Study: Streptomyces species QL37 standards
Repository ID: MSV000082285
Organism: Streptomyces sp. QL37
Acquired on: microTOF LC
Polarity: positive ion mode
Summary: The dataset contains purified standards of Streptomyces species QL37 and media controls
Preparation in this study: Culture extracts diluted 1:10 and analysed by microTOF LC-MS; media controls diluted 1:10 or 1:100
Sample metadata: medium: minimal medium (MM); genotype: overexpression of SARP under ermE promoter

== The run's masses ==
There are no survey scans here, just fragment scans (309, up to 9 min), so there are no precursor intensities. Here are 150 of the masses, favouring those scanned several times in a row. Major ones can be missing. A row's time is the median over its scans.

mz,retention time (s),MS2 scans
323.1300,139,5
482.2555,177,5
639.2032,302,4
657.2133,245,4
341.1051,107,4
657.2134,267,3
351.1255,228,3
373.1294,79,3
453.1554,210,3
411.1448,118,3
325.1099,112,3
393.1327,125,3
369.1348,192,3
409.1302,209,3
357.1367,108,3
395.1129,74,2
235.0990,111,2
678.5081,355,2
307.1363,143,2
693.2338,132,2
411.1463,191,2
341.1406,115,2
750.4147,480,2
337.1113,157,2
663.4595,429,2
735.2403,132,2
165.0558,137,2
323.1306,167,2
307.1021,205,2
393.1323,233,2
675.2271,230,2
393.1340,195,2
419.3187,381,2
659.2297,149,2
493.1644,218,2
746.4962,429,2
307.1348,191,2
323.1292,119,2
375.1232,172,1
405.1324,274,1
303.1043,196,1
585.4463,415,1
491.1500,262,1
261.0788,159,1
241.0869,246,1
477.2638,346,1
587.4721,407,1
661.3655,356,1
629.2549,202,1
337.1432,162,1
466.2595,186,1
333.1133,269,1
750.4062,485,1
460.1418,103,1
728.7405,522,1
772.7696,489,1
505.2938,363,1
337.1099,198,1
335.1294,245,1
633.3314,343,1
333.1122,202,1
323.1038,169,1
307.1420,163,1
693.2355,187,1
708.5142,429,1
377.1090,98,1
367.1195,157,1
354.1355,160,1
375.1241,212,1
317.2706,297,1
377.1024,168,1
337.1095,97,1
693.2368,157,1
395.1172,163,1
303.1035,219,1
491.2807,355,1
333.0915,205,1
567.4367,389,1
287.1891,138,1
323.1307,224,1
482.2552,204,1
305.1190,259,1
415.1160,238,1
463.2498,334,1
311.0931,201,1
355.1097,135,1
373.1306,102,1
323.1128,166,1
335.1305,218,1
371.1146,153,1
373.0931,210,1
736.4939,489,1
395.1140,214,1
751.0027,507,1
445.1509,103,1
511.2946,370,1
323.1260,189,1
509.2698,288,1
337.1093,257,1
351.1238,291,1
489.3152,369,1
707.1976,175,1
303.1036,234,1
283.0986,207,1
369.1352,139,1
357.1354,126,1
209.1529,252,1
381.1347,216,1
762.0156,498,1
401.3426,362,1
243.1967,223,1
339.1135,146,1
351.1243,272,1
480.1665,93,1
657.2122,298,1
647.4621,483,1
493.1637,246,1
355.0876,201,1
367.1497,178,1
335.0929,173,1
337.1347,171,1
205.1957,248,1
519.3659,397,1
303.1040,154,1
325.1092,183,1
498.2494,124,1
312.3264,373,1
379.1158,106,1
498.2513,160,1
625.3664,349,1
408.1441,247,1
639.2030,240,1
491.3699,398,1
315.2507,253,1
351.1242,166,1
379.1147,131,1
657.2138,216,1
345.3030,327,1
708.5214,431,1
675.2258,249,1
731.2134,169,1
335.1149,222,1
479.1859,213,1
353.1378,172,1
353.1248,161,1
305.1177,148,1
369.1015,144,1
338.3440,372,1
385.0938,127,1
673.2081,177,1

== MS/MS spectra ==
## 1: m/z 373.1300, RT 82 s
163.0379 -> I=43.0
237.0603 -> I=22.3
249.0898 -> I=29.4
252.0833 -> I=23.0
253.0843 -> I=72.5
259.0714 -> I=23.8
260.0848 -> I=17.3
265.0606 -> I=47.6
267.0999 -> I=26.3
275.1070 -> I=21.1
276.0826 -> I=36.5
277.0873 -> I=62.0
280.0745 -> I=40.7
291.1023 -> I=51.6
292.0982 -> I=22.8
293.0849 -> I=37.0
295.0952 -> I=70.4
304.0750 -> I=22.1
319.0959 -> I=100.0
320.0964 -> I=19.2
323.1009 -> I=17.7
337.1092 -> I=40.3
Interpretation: Ion C20H21O7+, likely [M+H]+ of C20H20O7; structure open. Estimated probability 0.77.
Fragment ions:
  337.1092 C20H17O5+ (2 H2O lost)
  319.0959 C20H15O4+ (3 H2O lost)
  295.0952 C18H15O4+ (C2H6O3 lost)
  277.0873 C18H13O3+
  275.1070 C19H15O2+
  267.0999 C17H15O3+ (C3H6O4 lost)
  253.0843 C16H13O3+ (C4H8O4 lost)
  249.0898 C17H13O2+ (C3H8O5 lost)
  163.0379 C9H7O3+
Candidates for C20H20O7 [M+H]+, with the chance of each:
  Spectomycin A1, COC(=CC(=O)O)C1c2cc3cccc(OC)c3c(O)c2C(=O)CC1(C)O, p=0.18
  other, p=0.82

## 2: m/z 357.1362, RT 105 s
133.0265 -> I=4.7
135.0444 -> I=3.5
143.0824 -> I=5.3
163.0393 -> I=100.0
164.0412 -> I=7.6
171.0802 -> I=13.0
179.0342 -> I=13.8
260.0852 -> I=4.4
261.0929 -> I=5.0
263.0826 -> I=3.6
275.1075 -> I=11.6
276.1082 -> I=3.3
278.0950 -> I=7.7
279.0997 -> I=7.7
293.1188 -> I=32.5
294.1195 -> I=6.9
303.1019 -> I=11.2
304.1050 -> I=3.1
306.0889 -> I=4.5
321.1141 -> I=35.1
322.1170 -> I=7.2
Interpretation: Ion C20H21O6+, likely [M+H]+ of C20H20O6; structure open. Estimated probability 0.86.
Fragment ions:
  321.1141 C20H17O4+ (2 H2O lost)
  303.1019 C20H15O3+ (3 H2O lost)
  293.1188 C19H17O3+ (CH2O2 + H2O lost)
  279.0997 C18H15O3+ (C2H6O3 lost)
  275.1075 C19H15O2+
  261.0929 C18H13O2+
  179.0342 C9H7O4+ (C11H14O2 lost)
  171.0802 C12H11O+ (C8H10O5 lost)
  163.0393 C9H7O3+ (C11H14O3 lost)
  133.0265 C8H5O2+

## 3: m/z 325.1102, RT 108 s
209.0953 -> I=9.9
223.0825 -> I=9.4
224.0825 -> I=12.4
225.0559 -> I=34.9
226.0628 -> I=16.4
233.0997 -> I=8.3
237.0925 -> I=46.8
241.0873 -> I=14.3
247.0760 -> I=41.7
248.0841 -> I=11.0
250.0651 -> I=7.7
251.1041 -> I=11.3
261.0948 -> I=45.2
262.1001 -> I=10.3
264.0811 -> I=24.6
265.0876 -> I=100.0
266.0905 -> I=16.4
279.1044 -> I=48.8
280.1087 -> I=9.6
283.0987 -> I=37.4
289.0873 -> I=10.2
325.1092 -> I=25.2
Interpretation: Ion C19H17O5+, likely [M+H]+ of C19H16O5; structure open. Estimated probability 0.96.
Fragment ions:
  325.1092 C19H17O5+ (precursor)
  289.0873 C19H13O3+ (2 H2O lost)
  283.0987 C17H15O4+ (C2H2O lost)
  279.1044 C18H15O3+ (CH2O2 lost)
  265.0876 C17H13O3+ (C2H4O2 lost)
  251.1041 C17H15O2+ (C2H2O3 lost)
  247.0760 C17H11O2+ (C2H6O3 lost)
  241.0873 C15H13O3+ (C4H4O2 lost)
  237.0925 C16H13O2+ (C3H4O3 lost)
  225.0559 C14H9O3+ (C5H8O2 lost)
  209.0953 C15H13O+ (C4H4O4 lost)

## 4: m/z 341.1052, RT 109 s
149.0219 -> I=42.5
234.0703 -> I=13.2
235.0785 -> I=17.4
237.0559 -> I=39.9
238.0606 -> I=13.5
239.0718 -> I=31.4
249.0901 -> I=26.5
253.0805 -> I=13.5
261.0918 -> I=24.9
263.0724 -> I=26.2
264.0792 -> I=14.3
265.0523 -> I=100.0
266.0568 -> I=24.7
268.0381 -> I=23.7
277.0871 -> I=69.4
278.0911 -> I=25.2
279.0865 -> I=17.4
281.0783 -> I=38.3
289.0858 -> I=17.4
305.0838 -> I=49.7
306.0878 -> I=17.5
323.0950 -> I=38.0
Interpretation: Ion C19H17O6+, likely [M+H]+ of C19H16O6; structure open. Estimated probability 0.93.
Fragment ions:
  323.0950 C19H15O5+ (H2O lost)
  305.0838 C19H13O4+ (2 H2O lost)
  281.0783 C17H13O4+ (C2H4O2 lost)
  277.0871 C18H13O3+ (CH2O2 + H2O lost)
  265.0523 C16H9O4+ (C3H8O2 lost)
  263.0724 C17H11O3+ (C2H6O3 lost)
  261.0918 C18H13O2+ (CH4O4 lost)
  249.0901 C17H13O2+ (C2H4O4 lost)
  239.0718 C15H11O3+ (C4H6O3 lost)
  237.0559 C15H9O3+ (C4H8O3 lost)
  149.0219 C8H5O3+ (C11H12O3 lost)

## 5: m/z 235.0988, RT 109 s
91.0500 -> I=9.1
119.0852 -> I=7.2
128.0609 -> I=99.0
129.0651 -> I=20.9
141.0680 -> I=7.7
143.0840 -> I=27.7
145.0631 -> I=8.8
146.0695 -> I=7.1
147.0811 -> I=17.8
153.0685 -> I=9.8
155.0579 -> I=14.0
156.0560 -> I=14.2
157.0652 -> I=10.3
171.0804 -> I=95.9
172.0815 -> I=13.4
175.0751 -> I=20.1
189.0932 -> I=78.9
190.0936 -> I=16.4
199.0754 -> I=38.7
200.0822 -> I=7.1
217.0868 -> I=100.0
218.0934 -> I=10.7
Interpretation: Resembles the [M+H]+ spectrum of Dihydrocitrinone (Cc1c(O)c(C(=O)O)c(O)c2c1C(C)C(C)OC2=O, m/z 267.0863); the precursor differs by -O2. Ion C13H15O4+, neutral C13H14O4. Treat the relationship as a lead only.
Fragment ions:
  217.0868 C13H13O3+ (H2O lost)
  199.0754 C13H11O2+ (2 H2O lost)
  175.0751 C11H11O2+ (C2H4O2 lost)
  171.0804 C12H11O+ (CH2O2 + H2O lost)
  157.0652 C11H9O+ (C2H6O3 lost)
  147.0811 C10H11O+ (C3H4O3 lost)
  143.0840 C11H11+ (C2H4O4 lost)
  119.0852 C9H11+ (C4H4O4 lost)

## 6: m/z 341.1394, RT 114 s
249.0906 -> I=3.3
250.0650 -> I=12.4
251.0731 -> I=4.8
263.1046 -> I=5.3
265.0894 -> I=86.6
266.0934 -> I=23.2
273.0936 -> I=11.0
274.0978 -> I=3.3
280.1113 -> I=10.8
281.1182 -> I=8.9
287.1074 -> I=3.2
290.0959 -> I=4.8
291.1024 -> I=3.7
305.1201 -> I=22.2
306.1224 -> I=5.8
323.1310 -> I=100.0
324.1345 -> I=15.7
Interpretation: Ion C20H21O5+, likely [M+H]+ of C20H20O5; structure open. Estimated probability 0.87.
Fragment ions:
  323.1310 C20H19O4+ (H2O lost)
  305.1201 C20H17O3+ (2 H2O lost)
  281.1182 C18H17O3+ (C2H4O2 lost)
  273.0936 C19H13O2+
  263.1046 C18H15O2+ (C2H6O3 lost)
  251.0731 C16H11O3+ (C4H10O2 lost)
Candidates for C20H20O5 [M+H]+, with the chance of each:
  Hydranthomycin, COc1cccc2c1C(O)c1ccc3c(c1C2O)C(=O)CC(C)(O)C3, p=0.27
  Rubiginone L, COc1cccc2c1C(=O)c1ccc3c(c1C2O)C(O)CC(C)C3O, p=0.04
  COc1cccc2c1Cc1c(O)cc3c(c1C2=O)C(O)CC(C)(O)C3, p=0.04
  other, p=0.65

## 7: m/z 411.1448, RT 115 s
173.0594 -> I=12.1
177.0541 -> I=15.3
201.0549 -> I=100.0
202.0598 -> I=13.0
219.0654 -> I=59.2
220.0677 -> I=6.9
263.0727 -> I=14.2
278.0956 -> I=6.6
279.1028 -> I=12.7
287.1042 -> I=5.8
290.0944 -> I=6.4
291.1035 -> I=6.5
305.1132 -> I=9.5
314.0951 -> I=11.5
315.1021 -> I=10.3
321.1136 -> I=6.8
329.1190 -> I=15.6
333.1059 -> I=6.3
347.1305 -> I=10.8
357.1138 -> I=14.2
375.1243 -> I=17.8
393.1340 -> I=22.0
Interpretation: Ion C23H23O7+, likely [M+H]+ of C23H22O7; structure open. Estimated probability 0.72.
Fragment ions:
  393.1340 C23H21O6+ (H2O lost)
  375.1243 C23H19O5+ (2 H2O lost)
  357.1138 C23H17O4+ (3 H2O lost)
  347.1305 C22H19O4+ (CH2O2 + H2O lost)
  329.1190 C22H17O3+
  321.1136 C20H17O4+ (C3H6O3 lost)
  315.1021 C21H15O3+
  287.1042 C20H15O2+ (C3H8O5 lost)
  279.1028 C18H15O3+ (C5H8O4 lost)
  263.0727 C17H11O3+ (C6H12O4 lost)
  219.0654 C12H11O4+ (C11H12O3 lost)
  201.0549 C12H9O3+
  177.0541 C10H9O3+
  173.0594 C11H9O2+

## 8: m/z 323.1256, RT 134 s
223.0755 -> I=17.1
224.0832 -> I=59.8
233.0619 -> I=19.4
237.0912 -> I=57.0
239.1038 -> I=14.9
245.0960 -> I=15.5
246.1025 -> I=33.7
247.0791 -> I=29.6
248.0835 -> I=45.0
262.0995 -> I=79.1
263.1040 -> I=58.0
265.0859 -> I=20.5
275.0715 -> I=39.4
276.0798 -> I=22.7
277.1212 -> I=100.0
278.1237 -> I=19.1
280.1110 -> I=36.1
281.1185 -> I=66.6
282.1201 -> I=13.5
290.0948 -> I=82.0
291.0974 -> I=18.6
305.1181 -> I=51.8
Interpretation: Ion C20H19O4+, likely [M+H]+ of C20H18O4; structure open. Estimated probability 0.97.
Fragment ions:
  305.1181 C20H17O3+ (H2O lost)
  281.1185 C18H17O3+ (C2H2O lost)
  277.1212 C19H17O2+ (CH2O2 lost)
  275.0715 C18H11O3+
  265.0859 C17H13O3+ (C3H6O lost)
  263.1040 C18H15O2+ (C2H4O2 lost)
  245.0960 C18H13O+ (C2H6O3 lost)
  239.1038 C16H15O2+ (C4H4O2 lost)
  237.0912 C16H13O2+ (C4H6O2 lost)
  233.0619 C16H9O2+ (C4H10O2 lost)
  223.0755 C15H11O2+ (C5H8O2 lost)

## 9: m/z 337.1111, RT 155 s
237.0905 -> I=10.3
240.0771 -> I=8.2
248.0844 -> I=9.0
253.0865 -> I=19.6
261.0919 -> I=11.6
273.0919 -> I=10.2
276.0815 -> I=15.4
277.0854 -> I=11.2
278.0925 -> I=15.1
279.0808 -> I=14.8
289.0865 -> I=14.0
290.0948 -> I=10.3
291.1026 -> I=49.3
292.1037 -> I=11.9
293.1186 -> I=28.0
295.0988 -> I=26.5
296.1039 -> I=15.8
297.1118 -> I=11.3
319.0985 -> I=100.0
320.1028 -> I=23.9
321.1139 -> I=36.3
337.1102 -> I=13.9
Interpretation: Likely COc1cccc2c1C(=O)c1ccc3c(c1C2=O)C(=O)CC(C)(O)C3 (C20H16O5, [M+H]+). Estimated probability 0.83. Likely class: Angucyclines.
Fragment ions:
  337.1102 C20H17O5+ (precursor)
  319.0985 C20H15O4+ (H2O lost)
  295.0988 C18H15O4+ (C2H2O lost)
  293.1186 C19H17O3+ (CO2 lost)
  289.0865 C19H13O3+ (CH4O2 lost)
  277.0854 C18H13O3+ (C2H4O2 lost)
  273.0919 C19H13O2+ (CH2O2 + H2O lost)
  261.0919 C18H13O2+ (C2H4O3 lost)
  253.0865 C16H13O3+ (C4H4O2 lost)
  237.0905 C16H13O2+ (C4H4O3 lost)
Candidates for C20H16O5 [M+H]+, with the chance of each:
  COc1cccc2c1C(=O)c1ccc3c(c1C2=O)C(=O)CC(C)(O)C3, p=0.83
  other, p=0.17

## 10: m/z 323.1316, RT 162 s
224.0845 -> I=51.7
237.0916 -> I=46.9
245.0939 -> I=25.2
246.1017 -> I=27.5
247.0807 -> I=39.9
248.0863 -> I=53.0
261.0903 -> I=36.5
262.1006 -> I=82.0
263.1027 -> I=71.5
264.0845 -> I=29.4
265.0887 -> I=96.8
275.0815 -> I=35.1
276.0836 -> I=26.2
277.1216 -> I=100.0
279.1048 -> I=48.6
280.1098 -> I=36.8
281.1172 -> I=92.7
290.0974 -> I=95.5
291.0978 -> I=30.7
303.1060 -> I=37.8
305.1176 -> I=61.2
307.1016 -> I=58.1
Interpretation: Ion C20H19O4+, likely [M+H]+ of C20H18O4; structure open. Estimated probability 0.94.
Fragment ions:
  305.1176 C20H17O3+ (H2O lost)
  281.1172 C18H17O3+ (C2H2O lost)
  279.1048 C18H15O3+ (C2H4O lost)
  277.1216 C19H17O2+ (CH2O2 lost)
  265.0887 C17H13O3+ (C3H6O lost)
  261.0903 C18H13O2+ (C2H6O2 lost)
  245.0939 C18H13O+ (C2H6O3 lost)
  237.0916 C16H13O2+ (C4H6O2 lost)

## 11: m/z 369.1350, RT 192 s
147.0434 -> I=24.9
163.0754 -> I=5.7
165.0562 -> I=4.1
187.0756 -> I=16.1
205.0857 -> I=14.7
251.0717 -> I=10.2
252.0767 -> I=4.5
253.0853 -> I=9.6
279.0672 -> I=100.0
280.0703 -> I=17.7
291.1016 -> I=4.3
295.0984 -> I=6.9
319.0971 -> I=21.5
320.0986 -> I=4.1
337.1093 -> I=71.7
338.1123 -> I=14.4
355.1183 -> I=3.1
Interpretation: Ion C21H21O6+, likely [M+H]+ of C21H20O6; structure open. Estimated probability 0.75.
Fragment ions:
  337.1093 C20H17O5+ (CH4O lost)
  319.0971 C20H15O4+
  295.0984 C18H15O4+ (C3H6O2 lost)
  279.0672 C17H11O4+ (C4H10O2 lost)
  253.0853 C16H13O3+ (C5H8O3 lost)
  251.0717 C16H11O3+ (C5H10O3 lost)
  205.0857 C12H13O3+ (C9H8O3 lost)
  187.0756 C12H11O2+ (C9H10O4 lost)
  165.0562 C9H9O3+
  163.0754 C10H11O2+
  147.0434 C9H7O2+

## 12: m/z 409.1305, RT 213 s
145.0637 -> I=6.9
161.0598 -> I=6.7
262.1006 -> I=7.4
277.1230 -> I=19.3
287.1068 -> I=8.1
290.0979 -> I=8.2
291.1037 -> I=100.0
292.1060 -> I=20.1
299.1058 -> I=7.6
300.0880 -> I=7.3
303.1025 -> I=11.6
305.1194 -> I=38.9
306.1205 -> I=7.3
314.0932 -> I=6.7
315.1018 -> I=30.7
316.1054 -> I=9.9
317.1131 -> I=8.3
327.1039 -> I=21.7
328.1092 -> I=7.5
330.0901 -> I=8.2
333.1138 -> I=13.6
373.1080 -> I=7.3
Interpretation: Ion C23H21O7+, likely [M+H]+ of C23H20O7; structure open. Estimated probability 0.80.
Fragment ions:
  373.1080 C23H17O5+ (2 H2O lost)
  333.1138 C21H17O4+ (C2H4O3 lost)
  327.1039 C22H15O3+
  315.1018 C21H15O3+ (C2H6O4 lost)
  305.1194 C20H17O3+ (C3H4O4 lost)
  303.1025 C20H15O3+ (C3H6O4 lost)
  299.1058 C21H15O2+ (C2H6O5 lost)
  287.1068 C20H15O2+ (C3H6O5 lost)
  277.1230 C19H17O2+ (C4H4O5 lost)
  161.0598 C10H9O2+
  145.0637 C10H9O+

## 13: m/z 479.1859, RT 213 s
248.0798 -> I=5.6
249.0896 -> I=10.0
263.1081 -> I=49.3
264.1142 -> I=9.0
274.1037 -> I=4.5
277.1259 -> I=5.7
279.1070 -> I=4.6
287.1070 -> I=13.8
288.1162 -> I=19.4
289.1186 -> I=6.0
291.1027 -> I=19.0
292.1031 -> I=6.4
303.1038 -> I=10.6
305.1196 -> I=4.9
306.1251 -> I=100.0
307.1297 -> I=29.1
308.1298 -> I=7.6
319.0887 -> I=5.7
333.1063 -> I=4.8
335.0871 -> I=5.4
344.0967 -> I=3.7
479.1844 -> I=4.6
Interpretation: [M+H]+ of C29H25F3O3; a weak lead is CCOc1ccc(OCc2ccc(-c3ccc(-c4ccc(C(C)O)cc4)c(F)c3F)cc2)c(F)c1 or something close to it. Estimated probability 0.52.
Fragment ions:
  479.1844 C29H26F3O3+ (precursor)
  305.1196 C20H17O3+ (C9H9F3 lost)
  303.1038 C20H15O3+ (C9H11F3 lost)
  277.1259 C16H18FO3+

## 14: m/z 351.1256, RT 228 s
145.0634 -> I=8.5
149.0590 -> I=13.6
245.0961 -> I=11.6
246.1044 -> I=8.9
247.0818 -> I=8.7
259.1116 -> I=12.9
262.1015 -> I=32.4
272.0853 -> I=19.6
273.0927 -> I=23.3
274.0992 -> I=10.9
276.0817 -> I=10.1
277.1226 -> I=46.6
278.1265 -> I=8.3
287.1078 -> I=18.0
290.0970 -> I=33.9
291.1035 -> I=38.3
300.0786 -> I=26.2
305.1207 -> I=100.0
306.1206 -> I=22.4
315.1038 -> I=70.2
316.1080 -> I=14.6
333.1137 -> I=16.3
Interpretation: Ion C21H19O5+, likely [M+H]+ of C21H18O5; structure open. Estimated probability 0.86.
Fragment ions:
  333.1137 C21H17O4+ (H2O lost)
  315.1038 C21H15O3+ (2 H2O lost)
  305.1207 C20H17O3+ (CH2O2 lost)
  287.1078 C20H15O2+ (CH2O2 + H2O lost)
  277.1226 C19H17O2+ (C2H2O3 lost)
  273.0927 C19H13O2+ (C2H6O3 lost)
  259.1116 C19H15O+ (C2H4O4 lost)
  245.0961 C18H13O+ (C3H6O4 lost)
  149.0590 C9H9O2+
  145.0634 C10H9O+

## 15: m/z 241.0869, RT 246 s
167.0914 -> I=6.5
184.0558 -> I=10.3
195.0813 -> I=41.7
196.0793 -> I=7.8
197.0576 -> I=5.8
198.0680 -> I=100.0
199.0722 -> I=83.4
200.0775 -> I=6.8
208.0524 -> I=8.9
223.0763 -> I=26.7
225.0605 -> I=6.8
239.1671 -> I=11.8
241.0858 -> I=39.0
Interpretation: Ion C15H13O3+, likely [M+H]+ of C15H12O3; structure open. Estimated probability 0.85.
Fragment ions:
  241.0858 C15H13O3+ (precursor)
  223.0763 C15H11O2+ (H2O lost)
  197.0576 C13H9O2+ (C2H4O lost)
  195.0813 C14H11O+ (CH2O2 lost)

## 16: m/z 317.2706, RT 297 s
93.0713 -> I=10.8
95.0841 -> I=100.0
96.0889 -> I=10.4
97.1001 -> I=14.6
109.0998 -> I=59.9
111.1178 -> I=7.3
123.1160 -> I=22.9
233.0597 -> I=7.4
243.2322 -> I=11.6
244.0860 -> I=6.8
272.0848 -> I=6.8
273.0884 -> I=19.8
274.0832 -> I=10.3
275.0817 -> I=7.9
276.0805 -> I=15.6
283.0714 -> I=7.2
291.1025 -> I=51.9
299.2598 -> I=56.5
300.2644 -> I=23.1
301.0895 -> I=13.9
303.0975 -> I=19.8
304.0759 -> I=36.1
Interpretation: Tentatively the lipid MG 15:0 (C18H36O4, [M+H]+). Estimated probability 0.60.
Fragment ions:
  299.2598 C18H35O3+ (H2O lost)
  243.2322 C15H31O2+ (C3H6O2 lost)
  123.1160 C9H15+
  111.1178 C8H15+
  109.0998 C8H13+
  97.1001 C7H13+
  95.0841 C7H11+
  93.0713 C7H9+

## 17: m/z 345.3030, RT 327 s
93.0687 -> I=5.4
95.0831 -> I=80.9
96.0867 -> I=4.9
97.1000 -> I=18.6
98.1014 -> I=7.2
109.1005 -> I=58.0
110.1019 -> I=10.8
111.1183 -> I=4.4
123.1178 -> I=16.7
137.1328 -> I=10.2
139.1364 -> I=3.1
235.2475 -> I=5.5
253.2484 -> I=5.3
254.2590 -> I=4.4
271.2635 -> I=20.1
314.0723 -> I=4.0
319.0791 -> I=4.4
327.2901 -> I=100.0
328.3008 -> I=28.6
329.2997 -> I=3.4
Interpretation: Probably MG 17:0, C20H40O4, as [M+H]+. Estimated probability 0.71.
Fragment ions:
  327.2901 C20H39O3+ (H2O lost)
  271.2635 C17H35O2+ (C3H6O2 lost)
  137.1328 C10H17+
  123.1178 C9H15+
  111.1183 C8H15+
  109.1005 C8H13+
  97.1000 C7H13+
  93.0687 C7H9+

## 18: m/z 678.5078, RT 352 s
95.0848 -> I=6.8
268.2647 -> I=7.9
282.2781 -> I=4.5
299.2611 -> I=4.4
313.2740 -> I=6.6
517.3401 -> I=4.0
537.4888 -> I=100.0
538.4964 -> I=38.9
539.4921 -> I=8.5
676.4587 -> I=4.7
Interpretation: Level 3: PE 31:0 | C36H72NO8P | [M+H]+.
Fragment ions:
  537.4888 C34H65O4+ (C2H8NO4P lost)
  313.2740 C19H37O3+
  282.2781 C18H36NO+
  268.2647 C17H34NO+
  95.0848 C7H11+

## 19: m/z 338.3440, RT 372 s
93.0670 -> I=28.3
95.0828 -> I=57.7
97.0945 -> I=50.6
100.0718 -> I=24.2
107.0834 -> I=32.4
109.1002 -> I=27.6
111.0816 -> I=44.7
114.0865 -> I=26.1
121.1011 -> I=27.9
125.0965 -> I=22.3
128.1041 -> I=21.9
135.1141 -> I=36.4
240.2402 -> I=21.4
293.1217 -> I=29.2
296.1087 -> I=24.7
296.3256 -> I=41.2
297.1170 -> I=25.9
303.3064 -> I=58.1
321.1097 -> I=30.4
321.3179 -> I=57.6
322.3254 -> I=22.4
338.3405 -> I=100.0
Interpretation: Tentatively the lipid FA 22:1 amide (C22H43NO, [M+H]+). Some main peaks are unassigned, so the spectrum may be mixed.

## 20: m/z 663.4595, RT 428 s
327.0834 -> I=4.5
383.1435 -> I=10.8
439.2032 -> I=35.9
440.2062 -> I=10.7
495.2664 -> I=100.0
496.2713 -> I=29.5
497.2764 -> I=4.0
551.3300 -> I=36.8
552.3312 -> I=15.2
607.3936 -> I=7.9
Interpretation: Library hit: Tris(2,4-di-tert-butylphenyl)phosphate; C42H63O4P; [M+H]+; CC(C)(C)c1ccc(OP(=O)(Oc2ccc(C(C)(C)C)cc2C(C)(C)C)Oc2ccc(C(C)(C)C)cc2C(C)(C)C)c(C(C)(C)C)c1.
Fragment ions:
  607.3936 C38H56O4P+ (C4H8 lost)
  551.3300 C34H48O4P+ (C8H16 lost)
  495.2664 C30H40O4P+ (C12H24 lost)
  439.2032 C26H32O4P+
  383.1435 C22H24O4P+

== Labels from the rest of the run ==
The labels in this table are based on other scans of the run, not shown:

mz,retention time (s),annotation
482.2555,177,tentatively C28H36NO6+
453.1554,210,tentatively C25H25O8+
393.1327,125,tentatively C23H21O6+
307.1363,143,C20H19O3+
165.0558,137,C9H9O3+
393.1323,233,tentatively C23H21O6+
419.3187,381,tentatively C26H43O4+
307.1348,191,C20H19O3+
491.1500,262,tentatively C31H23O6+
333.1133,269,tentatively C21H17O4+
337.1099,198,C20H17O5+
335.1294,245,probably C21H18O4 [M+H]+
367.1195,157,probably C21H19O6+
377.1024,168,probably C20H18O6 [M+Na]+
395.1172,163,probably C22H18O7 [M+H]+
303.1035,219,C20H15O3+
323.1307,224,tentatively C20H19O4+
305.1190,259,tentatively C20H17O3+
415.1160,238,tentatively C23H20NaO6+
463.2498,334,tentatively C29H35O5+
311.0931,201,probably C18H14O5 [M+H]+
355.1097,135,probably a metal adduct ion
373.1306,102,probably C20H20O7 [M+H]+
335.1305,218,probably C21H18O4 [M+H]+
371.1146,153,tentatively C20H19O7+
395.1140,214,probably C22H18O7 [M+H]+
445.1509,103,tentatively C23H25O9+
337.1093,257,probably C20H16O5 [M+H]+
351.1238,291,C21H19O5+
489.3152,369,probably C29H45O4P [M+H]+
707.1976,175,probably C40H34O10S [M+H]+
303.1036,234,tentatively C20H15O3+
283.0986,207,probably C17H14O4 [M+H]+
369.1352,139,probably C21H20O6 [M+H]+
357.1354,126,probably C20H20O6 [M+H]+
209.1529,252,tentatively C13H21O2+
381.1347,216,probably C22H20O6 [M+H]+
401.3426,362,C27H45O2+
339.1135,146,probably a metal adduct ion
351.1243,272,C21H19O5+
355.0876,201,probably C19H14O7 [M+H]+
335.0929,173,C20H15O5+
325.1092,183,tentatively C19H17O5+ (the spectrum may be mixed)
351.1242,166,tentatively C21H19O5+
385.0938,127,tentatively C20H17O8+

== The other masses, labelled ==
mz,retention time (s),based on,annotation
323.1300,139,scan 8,probably C20H18O4 [M+H]+
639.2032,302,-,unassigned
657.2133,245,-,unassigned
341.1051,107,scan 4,probably C19H16O6 [M+H]+
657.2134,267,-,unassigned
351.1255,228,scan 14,probably C21H18O5 [M+H]+
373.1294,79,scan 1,probably C20H20O7 [M+H]+
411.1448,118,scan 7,probably C23H22O7 [M+H]+
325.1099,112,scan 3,probably C19H16O5 [M+H]+
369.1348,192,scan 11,probably C21H20O6 [M+H]+
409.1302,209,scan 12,probably C23H20O7 [M+H]+
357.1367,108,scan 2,probably C20H20O6 [M+H]+
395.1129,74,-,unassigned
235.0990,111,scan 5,probably C13H14O4 [M+H]+
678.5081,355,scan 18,"PE 31:0, C36H72NO8P [M+H]+"
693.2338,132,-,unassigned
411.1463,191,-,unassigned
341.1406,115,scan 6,probably C20H20O5 [M+H]+
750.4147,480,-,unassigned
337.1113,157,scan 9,"likely COc1cccc2c1C(=O)c1ccc3c(c1C2=O)C(=O)CC(C)(O)C3, C20H16O5 [M+H]+"
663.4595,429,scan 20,"putatively Tris(2,4-di-tert-butylphenyl)phosphate, C42H63O4P [M+H]+, usually a lab contaminant"
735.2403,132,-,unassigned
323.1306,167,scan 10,probably C20H18O4 [M+H]+
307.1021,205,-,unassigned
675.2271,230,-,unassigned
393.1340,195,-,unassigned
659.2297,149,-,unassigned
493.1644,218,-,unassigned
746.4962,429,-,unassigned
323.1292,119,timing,probably [M+H-H2O]+ of the molecule that gives 341.1406 (C20H20O5)
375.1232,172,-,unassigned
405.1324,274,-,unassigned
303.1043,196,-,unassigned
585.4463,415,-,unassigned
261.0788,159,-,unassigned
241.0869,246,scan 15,probably C15H12O3 [M+H]+
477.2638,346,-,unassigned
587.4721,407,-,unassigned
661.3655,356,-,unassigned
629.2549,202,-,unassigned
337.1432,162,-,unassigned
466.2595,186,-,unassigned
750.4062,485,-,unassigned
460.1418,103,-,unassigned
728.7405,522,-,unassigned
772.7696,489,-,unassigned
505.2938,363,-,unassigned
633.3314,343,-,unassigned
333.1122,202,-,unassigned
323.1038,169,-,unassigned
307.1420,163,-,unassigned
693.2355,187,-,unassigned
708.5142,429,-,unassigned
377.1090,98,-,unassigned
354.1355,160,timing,probably [M+NH4]+ of the molecule that gives 337.1113 (C20H16O5)
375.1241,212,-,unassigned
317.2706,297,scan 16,"tentatively MG 15:0, C18H36O4 [M+H]+"
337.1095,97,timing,probably [M+H-2H2O]+ of the molecule that gives 373.1306 (C20H20O7)
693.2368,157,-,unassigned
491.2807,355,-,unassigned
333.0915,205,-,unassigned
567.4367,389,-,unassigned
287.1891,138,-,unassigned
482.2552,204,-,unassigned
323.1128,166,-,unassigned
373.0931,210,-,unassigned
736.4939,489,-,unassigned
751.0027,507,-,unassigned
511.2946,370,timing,probably [M+Na]+ of the molecule that gives 489.3152 (C29H45O4P)
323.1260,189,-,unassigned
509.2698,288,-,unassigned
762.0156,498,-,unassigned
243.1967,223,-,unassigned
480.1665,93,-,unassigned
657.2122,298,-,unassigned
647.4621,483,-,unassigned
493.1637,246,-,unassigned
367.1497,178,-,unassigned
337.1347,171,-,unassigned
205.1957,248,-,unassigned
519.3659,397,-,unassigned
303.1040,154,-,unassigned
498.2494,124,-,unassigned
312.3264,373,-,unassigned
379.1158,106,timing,probably [M+Na]+ of the molecule that gives 357.1367 (C20H20O6)
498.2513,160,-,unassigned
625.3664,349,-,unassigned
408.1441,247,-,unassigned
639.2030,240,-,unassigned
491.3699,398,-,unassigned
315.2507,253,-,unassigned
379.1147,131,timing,probably [M+Na]+ of the molecule that gives 357.1354 (C20H20O6)
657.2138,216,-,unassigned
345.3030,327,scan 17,"likely MG 17:0, C20H40O4 [M+H]+"
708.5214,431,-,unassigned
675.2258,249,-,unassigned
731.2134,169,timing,probably [2M+Na]+ of the molecule that gives 377.1024 (C20H18O6)
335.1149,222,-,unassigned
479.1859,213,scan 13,"tentatively CCOc1ccc(OCc2ccc(-c3ccc(-c4ccc(C(C)O)cc4)c(F)c3F)cc2)c(F)c1 or an isomer, C29H25F3O3 [M+H]+"
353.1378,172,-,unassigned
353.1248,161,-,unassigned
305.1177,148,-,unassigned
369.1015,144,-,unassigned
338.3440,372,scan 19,"tentatively FA 22:1 amide, C22H43NO [M+H]+ (the spectrum may be mixed), usually a lab contaminant"
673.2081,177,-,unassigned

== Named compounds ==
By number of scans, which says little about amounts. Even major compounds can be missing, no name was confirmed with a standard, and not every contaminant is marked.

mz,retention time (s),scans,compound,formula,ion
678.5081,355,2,PE 31:0,C36H72NO8P,[M+H]+
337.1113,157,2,likely COc1cccc2c1C(=O)c1ccc3c(c1C2=O)C(=O)CC(C)(O)C3,C20H16O5,[M+H]+
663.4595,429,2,"putatively Tris(2,4-di-tert-butylphenyl)phosphate, usually a lab contaminant",C42H63O4P,[M+H]+
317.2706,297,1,tentatively MG 15:0,C18H36O4,[M+H]+
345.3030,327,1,likely MG 17:0,C20H40O4,[M+H]+
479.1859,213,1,tentatively CCOc1ccc(OCc2ccc(-c3ccc(-c4ccc(C(C)O)cc4)c(F)c3F)cc2)c(F)c1 or an isomer,C29H25F3O3,[M+H]+
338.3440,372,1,"tentatively FA 22:1 amide (the spectrum may be mixed), usually a lab contaminant",C22H43NO,[M+H]+